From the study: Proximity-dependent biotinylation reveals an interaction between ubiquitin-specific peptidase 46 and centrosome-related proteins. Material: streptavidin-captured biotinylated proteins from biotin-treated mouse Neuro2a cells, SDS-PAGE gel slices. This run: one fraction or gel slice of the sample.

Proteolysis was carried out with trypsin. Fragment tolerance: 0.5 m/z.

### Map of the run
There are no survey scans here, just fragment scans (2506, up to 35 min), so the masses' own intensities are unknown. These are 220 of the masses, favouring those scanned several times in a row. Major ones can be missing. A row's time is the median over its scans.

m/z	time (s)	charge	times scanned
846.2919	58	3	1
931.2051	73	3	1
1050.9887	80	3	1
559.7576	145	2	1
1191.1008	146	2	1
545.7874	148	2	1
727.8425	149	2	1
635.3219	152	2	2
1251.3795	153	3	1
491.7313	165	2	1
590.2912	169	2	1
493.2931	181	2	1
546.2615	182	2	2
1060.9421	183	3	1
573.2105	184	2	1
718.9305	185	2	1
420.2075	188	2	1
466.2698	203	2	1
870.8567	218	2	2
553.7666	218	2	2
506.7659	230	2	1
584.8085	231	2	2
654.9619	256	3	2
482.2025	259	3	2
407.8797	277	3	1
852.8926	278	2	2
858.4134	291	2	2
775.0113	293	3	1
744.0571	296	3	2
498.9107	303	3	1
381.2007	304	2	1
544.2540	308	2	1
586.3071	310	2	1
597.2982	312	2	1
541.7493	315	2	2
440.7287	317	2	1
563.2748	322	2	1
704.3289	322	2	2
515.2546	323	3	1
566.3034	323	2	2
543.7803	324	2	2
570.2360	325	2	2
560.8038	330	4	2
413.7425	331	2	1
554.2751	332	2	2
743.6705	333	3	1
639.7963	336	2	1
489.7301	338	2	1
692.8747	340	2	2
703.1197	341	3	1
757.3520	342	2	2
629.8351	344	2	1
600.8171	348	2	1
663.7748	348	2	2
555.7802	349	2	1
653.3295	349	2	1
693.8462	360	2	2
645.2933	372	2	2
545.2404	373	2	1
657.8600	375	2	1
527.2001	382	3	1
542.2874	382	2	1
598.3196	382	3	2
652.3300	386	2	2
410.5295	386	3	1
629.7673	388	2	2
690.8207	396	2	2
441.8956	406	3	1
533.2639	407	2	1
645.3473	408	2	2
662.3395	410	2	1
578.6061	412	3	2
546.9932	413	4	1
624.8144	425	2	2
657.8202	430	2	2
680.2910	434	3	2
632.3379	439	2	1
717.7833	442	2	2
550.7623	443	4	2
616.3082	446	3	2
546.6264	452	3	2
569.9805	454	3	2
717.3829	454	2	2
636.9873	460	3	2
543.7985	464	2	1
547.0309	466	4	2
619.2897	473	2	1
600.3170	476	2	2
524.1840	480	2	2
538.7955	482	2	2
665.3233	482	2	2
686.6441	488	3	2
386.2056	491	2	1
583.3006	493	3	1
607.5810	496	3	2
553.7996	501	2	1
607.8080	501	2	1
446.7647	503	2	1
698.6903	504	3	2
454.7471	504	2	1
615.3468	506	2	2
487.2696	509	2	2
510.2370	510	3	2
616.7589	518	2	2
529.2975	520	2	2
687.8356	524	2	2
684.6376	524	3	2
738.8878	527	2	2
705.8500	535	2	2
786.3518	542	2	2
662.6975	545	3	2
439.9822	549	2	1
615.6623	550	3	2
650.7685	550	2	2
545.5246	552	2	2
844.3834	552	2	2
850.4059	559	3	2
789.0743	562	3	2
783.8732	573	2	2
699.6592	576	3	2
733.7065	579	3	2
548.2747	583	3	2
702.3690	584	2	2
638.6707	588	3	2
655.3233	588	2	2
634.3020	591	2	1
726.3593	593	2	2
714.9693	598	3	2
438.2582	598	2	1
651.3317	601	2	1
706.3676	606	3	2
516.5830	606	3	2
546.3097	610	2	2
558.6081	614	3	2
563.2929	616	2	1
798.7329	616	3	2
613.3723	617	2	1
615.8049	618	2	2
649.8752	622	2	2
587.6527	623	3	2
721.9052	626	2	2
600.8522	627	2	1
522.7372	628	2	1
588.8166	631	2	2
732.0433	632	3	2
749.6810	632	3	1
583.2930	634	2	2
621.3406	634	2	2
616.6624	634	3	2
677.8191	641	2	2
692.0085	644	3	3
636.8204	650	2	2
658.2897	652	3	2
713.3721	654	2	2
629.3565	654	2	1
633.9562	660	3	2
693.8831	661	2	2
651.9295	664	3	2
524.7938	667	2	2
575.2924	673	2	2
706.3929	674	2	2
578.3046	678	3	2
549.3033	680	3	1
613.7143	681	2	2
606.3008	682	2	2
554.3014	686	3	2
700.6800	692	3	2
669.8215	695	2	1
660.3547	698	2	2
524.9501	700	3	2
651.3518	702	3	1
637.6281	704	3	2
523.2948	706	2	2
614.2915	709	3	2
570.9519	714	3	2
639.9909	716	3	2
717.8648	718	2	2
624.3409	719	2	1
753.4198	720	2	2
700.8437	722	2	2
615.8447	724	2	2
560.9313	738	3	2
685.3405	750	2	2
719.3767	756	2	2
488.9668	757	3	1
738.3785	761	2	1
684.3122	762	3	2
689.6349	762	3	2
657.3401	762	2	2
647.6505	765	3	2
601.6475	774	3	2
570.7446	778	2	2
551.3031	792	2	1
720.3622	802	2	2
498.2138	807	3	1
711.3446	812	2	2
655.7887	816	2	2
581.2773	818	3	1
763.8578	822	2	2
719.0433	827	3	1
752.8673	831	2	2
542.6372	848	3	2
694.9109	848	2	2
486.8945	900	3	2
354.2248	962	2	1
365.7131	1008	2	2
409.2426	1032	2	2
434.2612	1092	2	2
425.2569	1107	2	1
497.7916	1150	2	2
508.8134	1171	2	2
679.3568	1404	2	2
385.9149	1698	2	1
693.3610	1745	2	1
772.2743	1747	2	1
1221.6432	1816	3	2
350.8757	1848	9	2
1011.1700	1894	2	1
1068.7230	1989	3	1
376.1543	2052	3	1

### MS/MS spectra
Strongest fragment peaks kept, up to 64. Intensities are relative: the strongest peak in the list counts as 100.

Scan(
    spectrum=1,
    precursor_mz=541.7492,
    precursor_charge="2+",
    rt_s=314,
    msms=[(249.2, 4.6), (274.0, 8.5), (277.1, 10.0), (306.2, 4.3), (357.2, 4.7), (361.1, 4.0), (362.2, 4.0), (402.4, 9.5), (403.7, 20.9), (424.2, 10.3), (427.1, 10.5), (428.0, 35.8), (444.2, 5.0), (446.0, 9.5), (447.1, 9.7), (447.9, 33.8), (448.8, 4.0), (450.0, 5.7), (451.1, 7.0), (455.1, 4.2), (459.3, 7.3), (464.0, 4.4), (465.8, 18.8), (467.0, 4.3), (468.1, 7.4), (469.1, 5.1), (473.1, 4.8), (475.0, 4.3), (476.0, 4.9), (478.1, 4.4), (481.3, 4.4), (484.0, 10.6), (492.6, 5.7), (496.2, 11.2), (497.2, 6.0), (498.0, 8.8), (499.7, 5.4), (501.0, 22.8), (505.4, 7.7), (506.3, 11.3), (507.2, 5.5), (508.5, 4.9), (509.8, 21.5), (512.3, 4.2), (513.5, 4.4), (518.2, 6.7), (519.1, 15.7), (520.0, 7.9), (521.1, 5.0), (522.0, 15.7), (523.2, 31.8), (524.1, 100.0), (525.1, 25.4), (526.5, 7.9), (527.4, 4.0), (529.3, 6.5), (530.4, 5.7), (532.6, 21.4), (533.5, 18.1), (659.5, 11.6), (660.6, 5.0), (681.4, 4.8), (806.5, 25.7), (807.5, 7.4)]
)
Labelled peaks:
* 402.4 = y(3) +NLR
* 659.5 = y(5) +EQ
* 806.5 = y(6) +M(+15.99)
* 403.7 = y(6)^2
* 277.1 = b(2) +FE
* 424.2 = b(3) +M(+15.99)
* 681.4 = b(5) +EQ
* 249.2 = a(2)
* 660.6 = y(5)+i
* 807.5 = y(6)+i
First choice: FEM(+15.99)EQNLR
P(correct): 0.98
From: Keratin, type I cytoskeletal 9 (KRT9, P35527, Homo sapiens) (or a close relative), a common contaminant

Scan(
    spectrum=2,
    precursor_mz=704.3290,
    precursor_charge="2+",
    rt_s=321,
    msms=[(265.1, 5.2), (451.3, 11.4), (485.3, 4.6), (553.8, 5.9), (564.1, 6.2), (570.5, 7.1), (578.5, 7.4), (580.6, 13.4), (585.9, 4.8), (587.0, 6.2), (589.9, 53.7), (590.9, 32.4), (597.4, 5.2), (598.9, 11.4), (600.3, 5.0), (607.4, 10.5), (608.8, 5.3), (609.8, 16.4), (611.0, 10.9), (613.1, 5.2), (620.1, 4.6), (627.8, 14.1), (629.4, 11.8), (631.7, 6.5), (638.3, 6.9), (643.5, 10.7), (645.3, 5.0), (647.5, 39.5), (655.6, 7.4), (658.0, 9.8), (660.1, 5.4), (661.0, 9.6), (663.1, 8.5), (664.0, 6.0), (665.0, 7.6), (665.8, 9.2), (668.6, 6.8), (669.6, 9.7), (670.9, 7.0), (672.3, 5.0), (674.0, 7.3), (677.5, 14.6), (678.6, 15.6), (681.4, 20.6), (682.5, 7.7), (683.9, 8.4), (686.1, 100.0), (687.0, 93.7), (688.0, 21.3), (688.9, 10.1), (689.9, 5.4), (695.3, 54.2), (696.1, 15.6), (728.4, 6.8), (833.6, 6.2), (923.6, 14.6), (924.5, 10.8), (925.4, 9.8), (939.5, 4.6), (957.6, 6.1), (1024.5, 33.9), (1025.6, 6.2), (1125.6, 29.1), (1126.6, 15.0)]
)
Labelled peaks:
* 451.3 = y(3) +FER
* 681.4 = y(5) +TE
* 923.6 = y(7) +NQ
* 1024.5 = y(8) +T
* 1125.6 = y(9) +T
* 598.9 = y(10)^2 +A
* 647.5 = y(11)^2 +P
* 485.3 = b(5)
* 957.6 = b(9)
* 589.9 = y(10)-H2O^2
* 265.1 = b(3)-H2O
* 939.5 = b(9)-H2O
* 695.3 = prec-H2O^2
* 682.5 = y(5)+i
* 924.5 = y(7)+i
* 1025.6 = y(8)+i
* 1126.6 = y(9)+i
First choice: NPATTNQTEFER
P(correct): 0.99
From: Cyclin-dependent kinase 9 (Cdk9, Q99J95)

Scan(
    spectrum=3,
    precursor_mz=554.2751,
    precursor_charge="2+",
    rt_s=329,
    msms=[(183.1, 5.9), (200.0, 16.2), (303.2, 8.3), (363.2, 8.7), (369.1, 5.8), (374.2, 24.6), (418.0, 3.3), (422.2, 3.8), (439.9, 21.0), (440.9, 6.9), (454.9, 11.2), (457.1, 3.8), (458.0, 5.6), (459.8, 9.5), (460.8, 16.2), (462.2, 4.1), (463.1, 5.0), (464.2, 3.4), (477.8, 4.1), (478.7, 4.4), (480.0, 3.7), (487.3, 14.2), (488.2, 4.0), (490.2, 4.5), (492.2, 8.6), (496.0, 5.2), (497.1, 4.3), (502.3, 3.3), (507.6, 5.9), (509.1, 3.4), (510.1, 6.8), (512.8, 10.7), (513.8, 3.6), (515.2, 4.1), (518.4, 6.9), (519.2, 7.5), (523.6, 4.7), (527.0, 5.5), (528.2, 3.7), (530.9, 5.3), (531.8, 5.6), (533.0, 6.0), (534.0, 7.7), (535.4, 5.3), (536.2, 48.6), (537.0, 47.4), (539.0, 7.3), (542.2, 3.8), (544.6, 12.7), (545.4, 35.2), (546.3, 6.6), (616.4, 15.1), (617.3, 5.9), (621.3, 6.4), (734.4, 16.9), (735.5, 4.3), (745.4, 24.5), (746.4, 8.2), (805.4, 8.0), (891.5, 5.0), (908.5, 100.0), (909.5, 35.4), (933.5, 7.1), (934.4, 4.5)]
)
Labelled peaks:
* 303.2 = y(2) +QR
* 374.2 = y(3) +A
* 487.3 = y(4) +I
* 616.4 = y(5) +E
* 745.4 = y(6) +E
* 908.5 = y(7) +Y
* 454.9 = y(7)^2
* 200.0 = b(2) +AQ
* 363.2 = b(3) +Y
* 492.2 = b(4) +E
* 621.3 = b(5) +E
* 734.4 = b(6) +I
* 805.4 = b(7) +A
* 933.5 = b(8) +Q
* 891.5 = y(7)-NH3
* 183.1 = b(2)-NH3
* 545.4 = prec-H2O^2
* 488.2 = y(4)+i
* 617.3 = y(5)+i
* 735.5 = b(6)+i
* 746.4 = y(6)+i
* 909.5 = y(7)+i
* 934.4 = b(8)+i
First choice: AQYEEIAQR
P(correct): 0.99
From: Keratin, type II cytoskeletal 2 epidermal (KRT2, P35908, Homo sapiens) (or a close relative), a common contaminant

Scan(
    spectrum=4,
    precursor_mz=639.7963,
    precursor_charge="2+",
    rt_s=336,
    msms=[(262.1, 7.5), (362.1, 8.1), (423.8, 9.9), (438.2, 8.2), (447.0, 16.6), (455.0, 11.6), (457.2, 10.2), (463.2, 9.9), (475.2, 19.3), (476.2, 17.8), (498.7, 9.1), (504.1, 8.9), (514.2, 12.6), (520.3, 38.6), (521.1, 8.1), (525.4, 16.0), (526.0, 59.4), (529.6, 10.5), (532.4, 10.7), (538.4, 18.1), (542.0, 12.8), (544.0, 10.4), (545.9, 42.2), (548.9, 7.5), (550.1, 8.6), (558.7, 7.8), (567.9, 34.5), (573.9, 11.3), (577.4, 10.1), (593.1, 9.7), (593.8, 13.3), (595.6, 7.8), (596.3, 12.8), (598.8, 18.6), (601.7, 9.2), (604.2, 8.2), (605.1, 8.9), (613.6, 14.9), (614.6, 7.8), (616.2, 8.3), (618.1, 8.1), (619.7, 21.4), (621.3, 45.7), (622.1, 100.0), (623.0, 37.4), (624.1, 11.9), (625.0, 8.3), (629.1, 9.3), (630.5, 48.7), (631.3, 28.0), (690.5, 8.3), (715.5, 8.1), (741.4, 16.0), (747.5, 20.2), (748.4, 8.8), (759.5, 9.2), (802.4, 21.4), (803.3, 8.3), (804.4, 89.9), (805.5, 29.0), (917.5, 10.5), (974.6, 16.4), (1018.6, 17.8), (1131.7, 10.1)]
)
Labelled peaks:
* 262.1 = y(2) +SR
* 463.2 = y(5) +GGS
* 520.3 = y(6) +G
* 690.5 = y(8) +GI
* 747.5 = y(9) +G
* 804.4 = y(10) +G
* 917.5 = y(11) +I
* 974.6 = y(12) +G
* 567.9 = y(13)^2 +C(+57.02)
* 362.1 = b(4)
* 475.2 = b(5) +I
* 558.7 = y(13)-H2O^2
* 457.2 = b(5)-H2O
* 514.2 = b(6)-H2O
* 741.4 = b(9)-H2O
* 630.5 = prec-H2O^2
* 521.1 = y(6)+i
* 748.4 = y(9)+i
* 805.5 = y(10)+i
First choice: GSC(+57.02)GIGGGIGGGSSR
P(correct): 0.99
From: Keratin, type I cytoskeletal 14 (KRT14, P02533, Homo sapiens) (or a close relative), a common contaminant

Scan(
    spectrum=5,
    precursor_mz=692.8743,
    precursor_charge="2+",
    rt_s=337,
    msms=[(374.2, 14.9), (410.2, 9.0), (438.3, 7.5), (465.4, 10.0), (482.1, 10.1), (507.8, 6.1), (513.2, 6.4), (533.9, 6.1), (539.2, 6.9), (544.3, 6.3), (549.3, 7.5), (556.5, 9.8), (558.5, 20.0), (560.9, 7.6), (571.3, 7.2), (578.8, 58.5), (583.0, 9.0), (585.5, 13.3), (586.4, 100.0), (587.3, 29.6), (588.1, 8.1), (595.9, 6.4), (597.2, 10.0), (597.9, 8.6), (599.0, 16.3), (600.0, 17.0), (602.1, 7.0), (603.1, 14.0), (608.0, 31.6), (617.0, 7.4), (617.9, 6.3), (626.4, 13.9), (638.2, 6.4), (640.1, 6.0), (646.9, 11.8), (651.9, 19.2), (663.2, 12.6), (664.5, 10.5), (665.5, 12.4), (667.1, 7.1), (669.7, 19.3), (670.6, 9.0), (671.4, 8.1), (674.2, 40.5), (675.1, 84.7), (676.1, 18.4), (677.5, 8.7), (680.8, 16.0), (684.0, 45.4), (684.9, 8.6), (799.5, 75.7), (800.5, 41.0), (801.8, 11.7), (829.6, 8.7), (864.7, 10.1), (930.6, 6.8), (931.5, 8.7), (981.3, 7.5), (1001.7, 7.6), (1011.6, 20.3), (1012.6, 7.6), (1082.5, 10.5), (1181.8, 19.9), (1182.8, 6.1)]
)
Labelled peaks:
* 374.2 = y(4)
* 586.4 = y(6) +PD
* 930.6 = y(9) +TKD
* 1001.7 = y(10) +A
* 558.5 = y(11)^2 +N
* 608.0 = y(12)^2 +V
* 664.5 = y(13)^2 +I
* 799.5 = b(8)
* 1011.6 = b(10) +PD
* 1082.5 = b(11) +A
* 1181.8 = b(12) +V
* 549.3 = y(11)-H2O^2
* 438.3 = b(5)-NH3
* 539.2 = b(6)-NH3
* 684.0 = prec-H2O^2
* 587.3 = y(6)+i
* 800.5 = b(8)+i
* 1012.6 = b(10)+i
* 1182.8 = b(12)+i
First choice: GIVNATKDPDAVGK
P(correct): 0.99
From: NADH dehydrogenase [ubiquinone] 1 alpha subcomplex subunit 9, mitochondrial (Ndufa9, Q9DC69)

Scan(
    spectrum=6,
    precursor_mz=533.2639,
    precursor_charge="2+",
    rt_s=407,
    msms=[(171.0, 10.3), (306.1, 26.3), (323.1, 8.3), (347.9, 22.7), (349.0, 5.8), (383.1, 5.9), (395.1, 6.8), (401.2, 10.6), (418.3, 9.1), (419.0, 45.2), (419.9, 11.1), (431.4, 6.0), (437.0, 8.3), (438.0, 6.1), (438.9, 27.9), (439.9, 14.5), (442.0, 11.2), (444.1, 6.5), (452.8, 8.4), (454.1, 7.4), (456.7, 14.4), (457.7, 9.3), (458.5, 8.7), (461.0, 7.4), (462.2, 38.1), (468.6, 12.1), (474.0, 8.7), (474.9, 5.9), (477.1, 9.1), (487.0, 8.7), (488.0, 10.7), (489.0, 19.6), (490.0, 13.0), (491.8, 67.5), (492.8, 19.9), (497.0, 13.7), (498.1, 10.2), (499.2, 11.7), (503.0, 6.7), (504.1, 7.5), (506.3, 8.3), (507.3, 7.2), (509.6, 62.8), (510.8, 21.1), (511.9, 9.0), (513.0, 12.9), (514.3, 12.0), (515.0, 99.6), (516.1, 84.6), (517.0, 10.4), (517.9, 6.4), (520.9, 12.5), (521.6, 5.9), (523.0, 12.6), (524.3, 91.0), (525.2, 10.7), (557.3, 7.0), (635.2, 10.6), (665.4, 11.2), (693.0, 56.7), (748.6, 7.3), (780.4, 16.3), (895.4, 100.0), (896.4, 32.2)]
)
Labelled peaks:
* 395.1 = y(3) +TFK
* 665.4 = y(6) +GVN
* 780.4 = y(7) +D
* 895.4 = y(8) +D
* 171.0 = b(2) +AV
* 401.2 = b(4) +DD
* 557.3 = b(6) +GV
* 383.1 = b(4)-H2O
* 524.3 = prec-H2O^2
* 896.4 = y(8)+i
First choice: AVDDGVNTFK
P(correct): 0.99
From: T-complex protein 1 subunit theta (Cct8, P42932)

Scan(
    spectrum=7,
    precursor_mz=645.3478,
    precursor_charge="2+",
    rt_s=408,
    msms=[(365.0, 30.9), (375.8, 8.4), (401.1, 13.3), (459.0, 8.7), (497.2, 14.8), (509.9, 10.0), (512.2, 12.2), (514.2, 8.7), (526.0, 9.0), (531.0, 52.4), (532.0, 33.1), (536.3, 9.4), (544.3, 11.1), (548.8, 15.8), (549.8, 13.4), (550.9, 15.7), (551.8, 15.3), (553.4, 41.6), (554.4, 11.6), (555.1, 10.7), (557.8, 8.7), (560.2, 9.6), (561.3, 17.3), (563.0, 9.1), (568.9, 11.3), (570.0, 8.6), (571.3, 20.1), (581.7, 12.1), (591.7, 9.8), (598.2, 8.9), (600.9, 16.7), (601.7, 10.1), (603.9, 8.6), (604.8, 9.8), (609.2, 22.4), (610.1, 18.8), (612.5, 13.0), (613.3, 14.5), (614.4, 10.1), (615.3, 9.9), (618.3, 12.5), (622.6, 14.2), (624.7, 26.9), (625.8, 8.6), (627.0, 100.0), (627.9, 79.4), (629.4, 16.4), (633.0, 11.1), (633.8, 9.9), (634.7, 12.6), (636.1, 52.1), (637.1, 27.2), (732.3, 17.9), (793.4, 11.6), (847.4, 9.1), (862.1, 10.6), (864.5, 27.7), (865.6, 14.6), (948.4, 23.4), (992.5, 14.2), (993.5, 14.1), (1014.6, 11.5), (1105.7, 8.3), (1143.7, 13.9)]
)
Labelled peaks:
* 561.3 = y(4)
* 793.4 = y(6) +TM
* 864.5 = y(7) +A
* 992.5 = y(8) +Q
* 1105.7 = y(9) +L
* 553.4 = y(9)^2
* 497.2 = b(5)
* 598.2 = b(6) +T
* 1014.6 = b(9) +MRE
* 1143.7 = b(10) +E
* 636.1 = prec-H2O^2
* 865.6 = y(7)+i
First choice: AILQATMREEK
P(correct): 0.99
From: Aminoacyl tRNA synthase complex-interacting multifunctional protein 1 (Aimp1, P31230)

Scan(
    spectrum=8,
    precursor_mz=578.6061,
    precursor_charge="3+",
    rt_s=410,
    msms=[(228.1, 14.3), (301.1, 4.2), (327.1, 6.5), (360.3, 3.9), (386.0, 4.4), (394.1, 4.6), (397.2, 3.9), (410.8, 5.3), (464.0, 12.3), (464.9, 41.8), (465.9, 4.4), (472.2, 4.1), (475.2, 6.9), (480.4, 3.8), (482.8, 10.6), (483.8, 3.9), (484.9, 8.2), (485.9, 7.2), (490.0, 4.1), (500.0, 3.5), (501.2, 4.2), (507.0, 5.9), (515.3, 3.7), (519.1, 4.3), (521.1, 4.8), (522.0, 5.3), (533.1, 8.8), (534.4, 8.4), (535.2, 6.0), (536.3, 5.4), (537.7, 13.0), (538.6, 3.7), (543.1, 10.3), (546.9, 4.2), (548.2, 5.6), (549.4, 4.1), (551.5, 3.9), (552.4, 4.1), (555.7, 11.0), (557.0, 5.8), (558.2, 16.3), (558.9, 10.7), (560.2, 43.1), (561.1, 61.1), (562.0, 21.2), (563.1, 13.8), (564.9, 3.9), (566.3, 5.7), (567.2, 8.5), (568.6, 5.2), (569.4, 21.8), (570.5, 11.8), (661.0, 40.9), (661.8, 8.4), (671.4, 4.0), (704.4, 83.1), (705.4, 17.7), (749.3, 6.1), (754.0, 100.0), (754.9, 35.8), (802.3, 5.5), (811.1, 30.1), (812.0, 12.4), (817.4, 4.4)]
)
Labelled peaks:
* 360.3 = y(3) +GKR
* 410.8 = y(7)^2
* 475.2 = y(8)^2 +E
* 661.0 = y(11)^2 +GQW
* 704.4 = y(12)^2 +S
* 754.0 = y(13)^2 +V
* 811.1 = y(14)^2 +N
* 228.1 = b(2) +IN
* 327.1 = b(3) +V
* 397.2 = b(4)-NH3
First choice: INVSGQWEGEC(+57.02)NGKR
P(correct): 0.99
From: Adapter molecule crk (Crk, Q64010)

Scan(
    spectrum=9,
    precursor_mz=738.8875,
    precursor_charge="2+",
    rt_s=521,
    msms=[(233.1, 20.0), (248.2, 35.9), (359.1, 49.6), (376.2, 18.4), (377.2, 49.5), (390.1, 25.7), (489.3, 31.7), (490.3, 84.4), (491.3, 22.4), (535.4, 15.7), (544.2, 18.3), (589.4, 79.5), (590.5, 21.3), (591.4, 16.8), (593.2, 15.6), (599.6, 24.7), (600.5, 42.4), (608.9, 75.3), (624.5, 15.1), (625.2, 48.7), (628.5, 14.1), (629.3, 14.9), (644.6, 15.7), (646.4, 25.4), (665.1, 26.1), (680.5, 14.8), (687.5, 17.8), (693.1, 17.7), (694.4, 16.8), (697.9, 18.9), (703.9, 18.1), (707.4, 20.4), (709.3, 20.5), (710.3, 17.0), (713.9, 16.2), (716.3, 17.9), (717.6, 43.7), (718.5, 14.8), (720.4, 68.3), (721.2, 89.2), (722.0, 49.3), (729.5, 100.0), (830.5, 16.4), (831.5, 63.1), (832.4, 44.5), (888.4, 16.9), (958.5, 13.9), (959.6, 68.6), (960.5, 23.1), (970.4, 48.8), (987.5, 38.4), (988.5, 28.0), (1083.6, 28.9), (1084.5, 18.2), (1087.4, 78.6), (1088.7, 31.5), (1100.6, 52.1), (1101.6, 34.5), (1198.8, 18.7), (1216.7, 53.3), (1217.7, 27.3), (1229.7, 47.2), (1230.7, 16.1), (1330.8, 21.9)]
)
Labelled peaks:
* 248.2 = y(2) +TK
* 377.2 = y(3) +E
* 490.3 = y(4) +L
* 589.4 = y(5) +V
* 717.6 = y(6) +Q
* 831.5 = y(7) +N
* 959.6 = y(8) +Q
* 1216.7 = y(10) +EQ
* 608.9 = y(10)^2
* 390.1 = b(3) +FLE
* 646.4 = b(5) +QQ
* 888.4 = b(7) +NQ
* 987.5 = b(8) +V
* 1100.6 = b(9) +L
* 1229.7 = b(10) +E
* 1330.8 = b(11) +T
* 628.5 = b(5)-H2O
* 629.3 = b(5)-NH3
* 970.4 = b(8)-NH3
* 1083.6 = b(9)-NH3
* 233.1 = a(2)
* 491.3 = y(4)+i
* 590.5 = y(5)+i
* 718.5 = y(6)+i
* 960.5 = y(8)+i
* 988.5 = b(8)+i
* 1084.5 = b(9)-NH3+i
* 1101.6 = b(9)+i
* 1217.7 = y(10)+i
* 1230.7 = b(10)+i
First choice: FLEQQNQVLETK
P(correct): 0.99
From: Keratin, type II cytoskeletal 72 (Krt72, Q6IME9) (or a close relative), a common contaminant

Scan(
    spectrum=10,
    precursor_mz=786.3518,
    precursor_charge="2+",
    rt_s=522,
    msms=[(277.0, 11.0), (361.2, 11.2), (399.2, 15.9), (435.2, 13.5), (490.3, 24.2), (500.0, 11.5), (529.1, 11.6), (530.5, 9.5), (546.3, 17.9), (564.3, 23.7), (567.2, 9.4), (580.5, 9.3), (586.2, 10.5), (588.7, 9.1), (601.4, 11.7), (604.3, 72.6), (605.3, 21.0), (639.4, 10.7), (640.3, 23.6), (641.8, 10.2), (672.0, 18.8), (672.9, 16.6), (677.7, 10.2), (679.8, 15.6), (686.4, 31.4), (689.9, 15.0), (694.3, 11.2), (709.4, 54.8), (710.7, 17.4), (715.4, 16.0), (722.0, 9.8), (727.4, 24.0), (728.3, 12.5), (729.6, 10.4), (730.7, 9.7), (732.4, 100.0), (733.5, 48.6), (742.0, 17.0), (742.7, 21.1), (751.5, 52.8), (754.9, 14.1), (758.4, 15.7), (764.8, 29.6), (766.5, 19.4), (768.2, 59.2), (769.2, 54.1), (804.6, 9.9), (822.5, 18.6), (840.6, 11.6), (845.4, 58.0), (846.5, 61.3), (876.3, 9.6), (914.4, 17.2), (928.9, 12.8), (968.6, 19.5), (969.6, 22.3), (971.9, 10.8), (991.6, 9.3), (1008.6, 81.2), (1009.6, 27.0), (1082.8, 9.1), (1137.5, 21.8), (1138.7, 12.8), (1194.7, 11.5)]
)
Labelled peaks:
* 361.2 = y(3) +GER
* 490.3 = y(4) +E
* 604.3 = y(5) +N
* 732.4 = y(6) +Q
* 845.4 = y(7) +L
* 1008.6 = y(8) +Y
* 1137.5 = y(9) +E
* 686.4 = y(11)^2 +SF
* 722.0 = y(12)^2 +A
* 435.2 = b(4)
* 564.3 = b(5) +E
* 727.4 = b(6) +Y
* 840.6 = b(7) +L
* 968.6 = b(8) +Q
* 715.4 = y(6)-NH3
* 991.6 = y(8)-NH3
* 546.3 = b(5)-H2O
* 709.4 = b(6)-H2O
* 822.5 = b(7)-H2O
* 605.3 = y(5)+i
* 728.3 = b(6)+i
* 733.5 = y(6)+i
* 1009.6 = y(8)+i
* 1138.7 = y(9)+i
First choice: EASFEYLQNEGER
P(correct): 0.99
From: Acetyl-CoA carboxylase 1 (Acaca, Q5SWU9) (or a close relative)

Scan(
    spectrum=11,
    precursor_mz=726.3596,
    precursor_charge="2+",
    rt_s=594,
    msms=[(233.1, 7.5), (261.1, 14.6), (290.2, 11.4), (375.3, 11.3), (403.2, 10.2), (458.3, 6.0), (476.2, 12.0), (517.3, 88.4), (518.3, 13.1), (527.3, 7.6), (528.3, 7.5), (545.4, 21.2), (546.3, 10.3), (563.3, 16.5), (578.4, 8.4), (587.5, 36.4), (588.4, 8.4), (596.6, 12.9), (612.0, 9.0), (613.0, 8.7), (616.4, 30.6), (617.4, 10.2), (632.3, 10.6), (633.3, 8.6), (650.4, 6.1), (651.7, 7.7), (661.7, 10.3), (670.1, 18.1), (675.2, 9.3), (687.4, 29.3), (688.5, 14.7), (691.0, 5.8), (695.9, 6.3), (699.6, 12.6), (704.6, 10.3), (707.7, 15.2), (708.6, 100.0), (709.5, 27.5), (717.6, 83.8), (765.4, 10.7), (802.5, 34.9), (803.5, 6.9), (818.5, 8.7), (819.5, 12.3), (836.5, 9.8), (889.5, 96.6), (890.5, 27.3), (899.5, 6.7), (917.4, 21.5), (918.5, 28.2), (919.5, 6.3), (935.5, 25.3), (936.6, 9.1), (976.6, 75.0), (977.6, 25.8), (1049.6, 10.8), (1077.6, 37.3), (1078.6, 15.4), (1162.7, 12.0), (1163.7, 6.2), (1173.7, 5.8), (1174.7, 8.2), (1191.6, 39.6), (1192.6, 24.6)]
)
Labelled peaks:
* 290.2 = y(2) +DR
* 403.2 = y(3) +L
* 517.3 = y(4) +N
* 616.4 = y(5) +V
* 687.4 = y(6) +A
* 802.5 = y(7) +D
* 889.5 = y(8) +S
* 976.6 = y(9) +S
* 1077.6 = y(10) +T
* 1191.6 = y(11) +N
* 596.6 = y(11)^2
* 670.1 = y(12)^2 +F
* 261.1 = b(2) +LF
* 375.3 = b(3) +N
* 476.2 = b(4) +T
* 563.3 = b(5) +S
* 650.4 = b(6) +S
* 765.4 = b(7) +D
* 836.5 = b(8) +A
* 935.5 = b(9) +V
* 1049.6 = b(10) +N
* 1162.7 = b(11) +L
* 1173.7 = y(11)-H2O
* 587.5 = y(11)-H2O^2
* 458.3 = b(4)-H2O
* 545.4 = b(5)-H2O
* 632.3 = b(6)-H2O
* 818.5 = b(8)-H2O
* 819.5 = b(8)-NH3
* 917.4 = b(9)-H2O
* 918.5 = b(9)-NH3
* 233.1 = a(2)
* 717.6 = prec-H2O^2
* 518.3 = y(4)+i
* 617.4 = y(5)+i
* 688.5 = y(6)+i
* 803.5 = y(7)+i
* 890.5 = y(8)+i
* 919.5 = b(9)-NH3+i
* 936.6 = b(9)+i
* 977.6 = y(9)+i
* 1078.6 = y(10)+i
* 1163.7 = b(11)+i
* 1192.6 = y(11)+i
First choice: LFNTSSDAVNLDR
P(correct): 0.99
From: Ubiquitin carboxyl-terminal hydrolase 46 (Usp46, P62069)

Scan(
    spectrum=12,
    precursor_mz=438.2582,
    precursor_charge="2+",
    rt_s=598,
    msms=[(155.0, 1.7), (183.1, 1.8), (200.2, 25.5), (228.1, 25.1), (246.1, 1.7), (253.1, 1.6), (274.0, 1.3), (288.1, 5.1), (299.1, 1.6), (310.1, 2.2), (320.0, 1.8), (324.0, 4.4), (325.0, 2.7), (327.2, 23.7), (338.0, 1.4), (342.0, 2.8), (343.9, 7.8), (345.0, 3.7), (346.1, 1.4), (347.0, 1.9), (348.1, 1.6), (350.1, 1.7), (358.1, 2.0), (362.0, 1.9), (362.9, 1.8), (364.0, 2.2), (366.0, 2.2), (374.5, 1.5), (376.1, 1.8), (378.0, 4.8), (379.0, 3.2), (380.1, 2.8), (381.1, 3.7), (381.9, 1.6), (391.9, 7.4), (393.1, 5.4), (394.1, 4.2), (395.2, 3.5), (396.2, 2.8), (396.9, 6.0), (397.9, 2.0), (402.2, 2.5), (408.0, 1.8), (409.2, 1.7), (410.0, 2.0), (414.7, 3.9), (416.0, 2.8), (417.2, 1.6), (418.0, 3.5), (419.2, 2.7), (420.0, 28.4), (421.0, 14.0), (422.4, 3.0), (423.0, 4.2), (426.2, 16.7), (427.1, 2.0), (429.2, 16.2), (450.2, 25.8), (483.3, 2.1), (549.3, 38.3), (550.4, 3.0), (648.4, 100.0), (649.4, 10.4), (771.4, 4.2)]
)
Labelled peaks:
* 450.2 = y(4)
* 549.3 = y(5) +V
* 648.4 = y(6) +V
* 228.1 = b(2) +NI
* 327.2 = b(3) +V
* 426.2 = b(4) +V
* 483.3 = b(5) +G
* 310.1 = b(3)-NH3
* 200.2 = a(2)
* 429.2 = prec-H2O^2
* 427.1 = b(4)+i
* 550.4 = y(5)+i
* 649.4 = y(6)+i
First choice: NIVVGFAR
P(correct): 0.99
From: Propionyl-CoA carboxylase beta chain, mitochondrial (Pccb, Q99MN9)

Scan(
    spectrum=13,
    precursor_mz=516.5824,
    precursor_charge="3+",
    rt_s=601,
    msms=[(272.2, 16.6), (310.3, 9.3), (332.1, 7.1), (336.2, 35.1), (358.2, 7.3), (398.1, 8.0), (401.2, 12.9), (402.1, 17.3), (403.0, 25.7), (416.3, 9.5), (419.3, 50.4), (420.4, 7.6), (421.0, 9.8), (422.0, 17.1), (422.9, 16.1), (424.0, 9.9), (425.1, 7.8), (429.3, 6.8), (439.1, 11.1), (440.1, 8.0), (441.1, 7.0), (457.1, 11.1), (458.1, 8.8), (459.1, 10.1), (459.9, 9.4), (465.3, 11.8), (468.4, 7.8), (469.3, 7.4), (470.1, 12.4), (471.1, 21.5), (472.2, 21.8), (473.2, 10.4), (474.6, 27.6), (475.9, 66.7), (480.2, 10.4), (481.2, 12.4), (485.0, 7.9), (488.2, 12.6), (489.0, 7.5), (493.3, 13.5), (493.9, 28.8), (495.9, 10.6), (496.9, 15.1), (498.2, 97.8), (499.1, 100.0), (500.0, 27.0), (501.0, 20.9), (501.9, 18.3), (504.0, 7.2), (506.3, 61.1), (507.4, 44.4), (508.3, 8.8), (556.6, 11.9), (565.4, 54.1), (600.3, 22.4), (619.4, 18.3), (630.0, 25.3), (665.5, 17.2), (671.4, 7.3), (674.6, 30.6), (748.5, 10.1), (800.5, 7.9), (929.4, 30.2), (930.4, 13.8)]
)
Labelled peaks:
* 272.2 = y(2) +PR
* 419.3 = y(3) +F
* 506.3 = y(4) +S
* 619.4 = y(5) +L
* 310.3 = y(5)^2
* 748.5 = y(6) +E
* 674.6 = y(12)^2
* 472.2 = b(5)
* 600.3 = b(6) +Q
* 671.4 = b(7) +A
* 336.2 = b(7)^2
* 800.5 = b(8) +E
* 929.4 = b(9) +E
* 465.3 = b(9)^2
* 565.4 = b(11)^2 +LS
* 630.0 = b(12)-H2O^2 or y(11)-H2O^2
* 420.4 = y(3)+i
* 930.4 = b(9)+i
First choice: AEAEAQAEELSFPR
P(correct): 0.99
From: Pyruvate carboxylase, mitochondrial (Pc, Q05920)

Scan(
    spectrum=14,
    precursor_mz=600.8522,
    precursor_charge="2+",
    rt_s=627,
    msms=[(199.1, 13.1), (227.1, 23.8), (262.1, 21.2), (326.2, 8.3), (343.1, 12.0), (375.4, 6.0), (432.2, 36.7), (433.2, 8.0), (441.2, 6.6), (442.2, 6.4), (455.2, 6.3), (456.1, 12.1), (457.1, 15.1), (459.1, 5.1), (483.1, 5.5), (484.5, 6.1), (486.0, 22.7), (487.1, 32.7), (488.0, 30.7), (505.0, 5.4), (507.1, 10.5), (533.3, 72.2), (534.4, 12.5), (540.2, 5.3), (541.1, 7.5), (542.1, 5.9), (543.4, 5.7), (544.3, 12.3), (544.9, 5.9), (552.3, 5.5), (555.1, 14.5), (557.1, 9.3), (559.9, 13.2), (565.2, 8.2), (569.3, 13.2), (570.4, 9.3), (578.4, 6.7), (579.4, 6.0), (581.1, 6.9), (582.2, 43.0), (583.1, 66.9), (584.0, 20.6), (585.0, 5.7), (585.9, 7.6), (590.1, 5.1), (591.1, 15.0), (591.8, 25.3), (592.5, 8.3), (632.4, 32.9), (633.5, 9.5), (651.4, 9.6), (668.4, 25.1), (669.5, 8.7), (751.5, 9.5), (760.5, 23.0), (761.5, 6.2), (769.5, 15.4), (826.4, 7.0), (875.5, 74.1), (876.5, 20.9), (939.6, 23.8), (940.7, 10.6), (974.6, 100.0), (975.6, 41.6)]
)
Labelled peaks:
* 262.1 = y(2) +SR
* 375.4 = y(3) +I
* 432.2 = y(4) +G
* 533.3 = y(5) +T
* 632.4 = y(6) +V
* 760.5 = y(7) +Q
* 875.5 = y(8) +D
* 974.6 = y(9) +V
* 544.3 = y(10)^2 +L
* 227.1 = b(2) +IL
* 326.2 = b(3) +V
* 441.2 = b(4) +D
* 569.3 = b(5) +Q
* 668.4 = b(6) +V
* 769.5 = b(7) +T
* 826.4 = b(8) +G
* 939.6 = b(9) +I
* 552.3 = b(5)-NH3
* 651.4 = b(6)-NH3
* 751.5 = b(7)-H2O
* 199.1 = a(2)
* 591.8 = prec-H2O^2
* 433.2 = y(4)+i
* 534.4 = y(5)+i
* 633.5 = y(6)+i
* 669.5 = b(6)+i
* 761.5 = y(7)+i
* 876.5 = y(8)+i
* 940.7 = b(9)+i
* 975.6 = y(9)+i
First choice: ILVDQVTGISR
P(correct): 0.99
From: ELAV-like protein 2 (Elavl2, Q60899)

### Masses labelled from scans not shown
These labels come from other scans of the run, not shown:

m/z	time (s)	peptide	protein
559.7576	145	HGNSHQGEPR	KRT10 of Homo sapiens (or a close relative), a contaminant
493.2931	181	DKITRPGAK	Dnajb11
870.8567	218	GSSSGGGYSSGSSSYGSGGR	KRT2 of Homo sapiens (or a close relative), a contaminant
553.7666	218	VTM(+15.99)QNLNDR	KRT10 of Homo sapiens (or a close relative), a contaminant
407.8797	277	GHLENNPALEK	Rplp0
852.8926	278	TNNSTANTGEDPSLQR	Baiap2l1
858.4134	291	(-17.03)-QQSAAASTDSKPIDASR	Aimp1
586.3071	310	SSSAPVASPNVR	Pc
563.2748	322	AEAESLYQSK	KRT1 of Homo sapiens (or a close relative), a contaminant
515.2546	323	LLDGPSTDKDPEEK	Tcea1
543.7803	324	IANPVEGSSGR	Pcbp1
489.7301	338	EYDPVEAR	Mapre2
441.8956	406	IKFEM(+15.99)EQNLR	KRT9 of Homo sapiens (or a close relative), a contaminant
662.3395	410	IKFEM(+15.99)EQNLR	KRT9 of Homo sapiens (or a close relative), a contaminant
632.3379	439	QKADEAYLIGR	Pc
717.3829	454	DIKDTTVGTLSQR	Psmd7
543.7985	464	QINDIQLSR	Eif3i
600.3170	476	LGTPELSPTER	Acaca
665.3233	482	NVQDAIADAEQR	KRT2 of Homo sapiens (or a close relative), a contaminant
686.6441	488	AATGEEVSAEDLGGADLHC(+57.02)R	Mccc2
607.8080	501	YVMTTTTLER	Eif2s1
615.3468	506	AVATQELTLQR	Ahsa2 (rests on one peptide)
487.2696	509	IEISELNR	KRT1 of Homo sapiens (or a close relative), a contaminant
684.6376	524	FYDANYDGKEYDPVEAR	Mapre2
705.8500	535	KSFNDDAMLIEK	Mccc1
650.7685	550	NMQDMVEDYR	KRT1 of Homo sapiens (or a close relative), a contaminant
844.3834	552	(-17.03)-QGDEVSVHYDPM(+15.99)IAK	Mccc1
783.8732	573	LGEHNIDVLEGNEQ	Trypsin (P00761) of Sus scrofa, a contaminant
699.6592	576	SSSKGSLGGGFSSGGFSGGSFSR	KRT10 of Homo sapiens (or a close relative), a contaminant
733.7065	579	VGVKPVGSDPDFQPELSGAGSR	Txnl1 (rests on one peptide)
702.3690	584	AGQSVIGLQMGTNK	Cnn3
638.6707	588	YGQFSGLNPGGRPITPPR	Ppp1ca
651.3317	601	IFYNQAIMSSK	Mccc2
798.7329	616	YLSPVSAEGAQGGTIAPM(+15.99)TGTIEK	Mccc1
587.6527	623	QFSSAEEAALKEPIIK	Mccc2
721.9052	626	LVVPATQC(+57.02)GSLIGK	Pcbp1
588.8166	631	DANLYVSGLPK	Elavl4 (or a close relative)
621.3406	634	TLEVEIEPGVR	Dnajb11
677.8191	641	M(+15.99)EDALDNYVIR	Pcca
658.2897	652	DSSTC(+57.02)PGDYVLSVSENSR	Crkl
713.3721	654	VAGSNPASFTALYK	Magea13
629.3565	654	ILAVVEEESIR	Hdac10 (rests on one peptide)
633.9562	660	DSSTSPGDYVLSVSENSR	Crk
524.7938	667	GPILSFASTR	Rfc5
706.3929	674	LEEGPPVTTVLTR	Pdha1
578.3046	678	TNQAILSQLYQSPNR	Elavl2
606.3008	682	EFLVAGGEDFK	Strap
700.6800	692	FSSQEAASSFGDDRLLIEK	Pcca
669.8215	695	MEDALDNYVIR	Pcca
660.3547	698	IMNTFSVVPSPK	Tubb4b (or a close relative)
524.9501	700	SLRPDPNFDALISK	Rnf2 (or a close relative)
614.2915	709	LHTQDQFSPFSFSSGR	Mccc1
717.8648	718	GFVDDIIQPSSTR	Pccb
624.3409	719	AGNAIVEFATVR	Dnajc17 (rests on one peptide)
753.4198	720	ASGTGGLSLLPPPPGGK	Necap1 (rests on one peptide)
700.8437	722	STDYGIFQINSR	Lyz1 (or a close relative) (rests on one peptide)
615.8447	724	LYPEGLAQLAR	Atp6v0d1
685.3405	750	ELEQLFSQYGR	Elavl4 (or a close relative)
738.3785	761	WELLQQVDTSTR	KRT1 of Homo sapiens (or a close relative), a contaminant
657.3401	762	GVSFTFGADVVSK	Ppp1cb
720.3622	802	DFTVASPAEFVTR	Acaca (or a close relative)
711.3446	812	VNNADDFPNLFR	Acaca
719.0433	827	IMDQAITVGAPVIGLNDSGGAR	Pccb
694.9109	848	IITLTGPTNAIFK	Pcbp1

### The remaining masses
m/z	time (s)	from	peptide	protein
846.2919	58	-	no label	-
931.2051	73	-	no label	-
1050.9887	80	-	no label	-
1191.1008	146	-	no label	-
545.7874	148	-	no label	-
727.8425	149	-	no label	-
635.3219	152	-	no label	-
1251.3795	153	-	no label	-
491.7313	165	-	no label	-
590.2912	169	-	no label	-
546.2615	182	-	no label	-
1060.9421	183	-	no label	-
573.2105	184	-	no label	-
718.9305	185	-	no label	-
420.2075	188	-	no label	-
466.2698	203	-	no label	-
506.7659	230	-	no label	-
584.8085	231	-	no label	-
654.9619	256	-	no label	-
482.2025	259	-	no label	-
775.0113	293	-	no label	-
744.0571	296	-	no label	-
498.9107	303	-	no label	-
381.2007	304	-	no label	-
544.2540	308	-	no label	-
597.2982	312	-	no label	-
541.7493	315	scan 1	FEM(+15.99)EQNLR	KRT9 of Homo sapiens (or a close relative), a contaminant
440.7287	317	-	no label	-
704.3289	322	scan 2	NPATTNQTEFER	Cdk9
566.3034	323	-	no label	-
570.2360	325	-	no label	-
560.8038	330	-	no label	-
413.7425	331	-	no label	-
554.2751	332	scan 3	AQYEEIAQR	KRT2 of Homo sapiens (or a close relative), a contaminant
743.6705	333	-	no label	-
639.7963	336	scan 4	GSC(+57.02)GIGGGIGGGSSR	KRT14 of Homo sapiens (or a close relative), a contaminant
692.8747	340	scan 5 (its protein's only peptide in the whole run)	GIVNATKDPDAVGK	Ndufa9 (rests on one peptide)
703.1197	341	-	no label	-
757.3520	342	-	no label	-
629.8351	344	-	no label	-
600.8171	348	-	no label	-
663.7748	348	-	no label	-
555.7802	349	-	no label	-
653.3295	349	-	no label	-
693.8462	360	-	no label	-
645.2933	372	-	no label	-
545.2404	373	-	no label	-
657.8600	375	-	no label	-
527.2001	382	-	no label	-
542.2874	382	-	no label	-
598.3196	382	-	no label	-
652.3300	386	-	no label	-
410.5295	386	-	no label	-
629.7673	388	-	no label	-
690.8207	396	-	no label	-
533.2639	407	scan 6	AVDDGVNTFK	Cct8
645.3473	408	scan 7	AILQATMREEK	Aimp1
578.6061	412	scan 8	INVSGQWEGEC(+57.02)NGKR	Crk
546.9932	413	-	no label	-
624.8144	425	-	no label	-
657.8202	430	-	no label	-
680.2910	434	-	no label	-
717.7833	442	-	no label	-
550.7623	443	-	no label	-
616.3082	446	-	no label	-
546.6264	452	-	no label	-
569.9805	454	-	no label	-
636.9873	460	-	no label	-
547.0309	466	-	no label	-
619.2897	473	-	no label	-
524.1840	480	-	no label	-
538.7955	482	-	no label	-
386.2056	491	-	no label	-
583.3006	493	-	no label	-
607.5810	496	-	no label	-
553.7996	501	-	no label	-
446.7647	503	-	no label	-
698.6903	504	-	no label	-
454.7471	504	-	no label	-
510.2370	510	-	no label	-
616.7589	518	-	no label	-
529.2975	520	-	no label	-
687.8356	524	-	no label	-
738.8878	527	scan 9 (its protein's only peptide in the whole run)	FLEQQNQVLETK	Krt72 (or a close relative), a contaminant (rests on one peptide)
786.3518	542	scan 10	EASFEYLQNEGER	Acaca (or a close relative)
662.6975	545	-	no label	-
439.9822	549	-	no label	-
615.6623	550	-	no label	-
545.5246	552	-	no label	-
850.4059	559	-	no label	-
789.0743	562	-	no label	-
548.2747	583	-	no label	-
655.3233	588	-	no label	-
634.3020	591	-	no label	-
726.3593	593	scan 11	LFNTSSDAVNLDR	Usp46
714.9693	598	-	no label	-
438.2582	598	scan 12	NIVVGFAR	Pccb
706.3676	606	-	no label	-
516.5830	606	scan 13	AEAEAQAEELSFPR	Pc
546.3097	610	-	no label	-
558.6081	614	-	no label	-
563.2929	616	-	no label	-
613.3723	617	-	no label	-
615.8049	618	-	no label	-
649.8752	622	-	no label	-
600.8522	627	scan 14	ILVDQVTGISR	Elavl2
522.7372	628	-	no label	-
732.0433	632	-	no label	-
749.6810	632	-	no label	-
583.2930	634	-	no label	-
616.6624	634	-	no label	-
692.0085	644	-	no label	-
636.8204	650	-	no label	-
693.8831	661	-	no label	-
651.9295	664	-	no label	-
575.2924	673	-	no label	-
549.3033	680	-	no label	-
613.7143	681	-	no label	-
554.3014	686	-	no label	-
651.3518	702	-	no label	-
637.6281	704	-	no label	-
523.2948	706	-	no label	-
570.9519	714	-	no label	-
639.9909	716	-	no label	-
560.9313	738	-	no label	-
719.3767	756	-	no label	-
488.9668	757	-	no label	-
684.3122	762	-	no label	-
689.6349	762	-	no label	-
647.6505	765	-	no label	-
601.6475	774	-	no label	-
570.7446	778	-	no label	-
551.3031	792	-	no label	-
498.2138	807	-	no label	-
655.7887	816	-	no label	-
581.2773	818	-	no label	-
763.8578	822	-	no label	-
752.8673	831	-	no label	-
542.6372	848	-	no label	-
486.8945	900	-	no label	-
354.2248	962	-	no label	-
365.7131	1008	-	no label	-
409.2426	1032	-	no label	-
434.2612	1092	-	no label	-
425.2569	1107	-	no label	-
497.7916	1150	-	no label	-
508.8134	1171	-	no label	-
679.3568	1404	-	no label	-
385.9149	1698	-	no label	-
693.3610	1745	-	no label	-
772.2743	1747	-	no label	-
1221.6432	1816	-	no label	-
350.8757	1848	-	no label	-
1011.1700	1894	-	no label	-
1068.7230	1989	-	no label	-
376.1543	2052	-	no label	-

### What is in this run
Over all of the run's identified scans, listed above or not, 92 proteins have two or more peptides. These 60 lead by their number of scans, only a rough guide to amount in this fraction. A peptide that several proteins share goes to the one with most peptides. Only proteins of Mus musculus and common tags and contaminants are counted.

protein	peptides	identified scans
Acetyl-CoA carboxylase 1 (Acaca, Q5SWU9)	30	38
Keratin, type II cytoskeletal 1 (KRT1, P04264, Homo sapiens), a common contaminant	28	36
Keratin, type I cytoskeletal 10 (KRT10, P13645, Homo sapiens), a common contaminant	22	29
Methylcrotonoyl-CoA carboxylase subunit alpha, mitochondrial (Mccc1, Q99MR8)	20	26
Pyruvate carboxylase, mitochondrial (Pc, Q05920)	20	25
Keratin, type II cytoskeletal 2 epidermal (KRT2, P35908, Homo sapiens), a common contaminant	17	23
Microtubule-associated protein RP/EB family member 2 (Mapre2, Q8R001)	16	22
Transcription elongation factor A protein 1 (Tcea1, P10711)	17	21
Keratin, type I cytoskeletal 9 (KRT9, P35527, Homo sapiens), a common contaminant	15	19
Trypsin (P00761, Sus scrofa), a common contaminant	5	18
Poly(rC)-binding protein 1 (Pcbp1, P60335)	10	16
ELAV-like protein 4 (Elavl4, Q61701)	11	14
Propionyl-CoA carboxylase beta chain, mitochondrial (Pccb, Q99MN9)	11	14
Methylcrotonoyl-CoA carboxylase beta chain, mitochondrial (Mccc2, Q3ULD5)	11	14
Aminoacyl tRNA synthase complex-interacting multifunctional protein 1 (Aimp1, P31230)	11	14
Heat shock cognate 71 kDa protein (Hspa8, P63017)	12	13
Adapter molecule crk (Crk, Q64010)	10	12
Nucleophosmin (Npm1, Q61937)	9	12
Propionyl-CoA carboxylase alpha chain, mitochondrial (Pcca, Q91ZA3)	9	11
Serine/threonine-protein phosphatase PP1-alpha catalytic subunit (Ppp1ca, P62137)	7	9
Serine-threonine kinase receptor-associated protein (Strap, Q9Z1Z2)	6	8
E3 ubiquitin-protein ligase RING2 (Rnf2, Q9CQJ4)	5	8
WD repeat-containing protein 48 (Wdr48, Q8BH57)	7	7
Lipoamide acyltransferase component of branched-chain alpha-keto acid dehydrogenase complex, mitochondrial (Dbt, P53395)	5	7
T-complex protein 1 subunit theta (Cct8, P42932)	6	6
Pyruvate dehydrogenase E1 component subunit beta, mitochondrial (Pdhb, Q9D051)	6	6
Ubiquitin carboxyl-terminal hydrolase 12 (Usp12, Q9D9M2)	6	6
Keratin, type I cytoskeletal 14 (KRT14, P02533, Homo sapiens), a common contaminant	6	6
HAUS augmin-like complex subunit 7 (Haus7, Q8BKT8)	5	6
Mitochondrial import inner membrane translocase subunit TIM50 (Timm50, Q9D880)	5	6
ELAV-like protein 2 (Elavl2, Q60899)	5	6
Large ribosomal subunit protein uL10 (Rplp0, P14869)	5	6
Glyceraldehyde-3-phosphate dehydrogenase (Gapdh, P16858)	5	5
Elongation factor 1-delta (Eef1d, P57776)	4	5
Eukaryotic translation initiation factor 3 subunit I (Eif3i, Q9QZD9)	4	5
Replication factor C subunit 5 (Rfc5, Q9D0F6)	4	5
Ubiquitin carboxyl-terminal hydrolase 46 (Usp46, P62069)	4	5
MAGE family member A13 (Magea13, Q99PA7)	3	5
Tubulin beta-4B chain (Tubb4b, P68372) (or a close relative)	2	5
Small ribosomal subunit protein eS25 (Rps25, P62852)	4	4
V-type proton ATPase subunit d 1 (Atp6v0d1, P51863)	4	4
T-complex protein 1 subunit zeta (Cct6a, P80317)	4	4
2-oxoisovalerate dehydrogenase subunit beta, mitochondrial (Bckdhb, Q6P3A8)	4	4
Large ribosomal subunit protein eL6 (Rpl6, P47911)	4	4
Renin receptor (Atp6ap2, Q9CYN9)	4	4
T-complex protein 1 subunit alpha (Tcp1, P11983)	4	4
Keratin, type II cytoskeletal 5 (KRT5, P13647, Homo sapiens), a common contaminant	4	4
DnaJ homolog subfamily B member 11 (Dnajb11, Q99KV1)	3	4
Anamorsin (Ciapin1, Q8WTY4)	3	4
Crk-like protein (Crkl, P47941)	3	4
Calponin-3 (Cnn3, Q9DAW9)	3	4
WD repeat domain phosphoinositide-interacting protein 4 (Wdr45, Q91VM3)	3	3
Histone H4 (H4c1, P62806)	3	3
Eukaryotic translation initiation factor 2 subunit 1 (Eif2s1, Q6ZWX6)	3	3
Aminoacyl tRNA synthase complex-interacting multifunctional protein 2 (Aimp2, Q8R010)	3	3
5'-AMP-activated protein kinase subunit gamma-1 (Prkag1, O54950)	3	3
Dystrophia myotonica WD repeat-containing protein (Dmwd, Q08274)	3	3
DNA repair nuclease/redox regulator APEX1 (Apex1, P28352)	3	3
Serine/threonine-protein phosphatase 2A catalytic subunit alpha isoform (Ppp2ca, P63330) (or a close relative)	3	3
26S proteasome non-ATPase regulatory subunit 7 (Psmd7, P26516)	3	3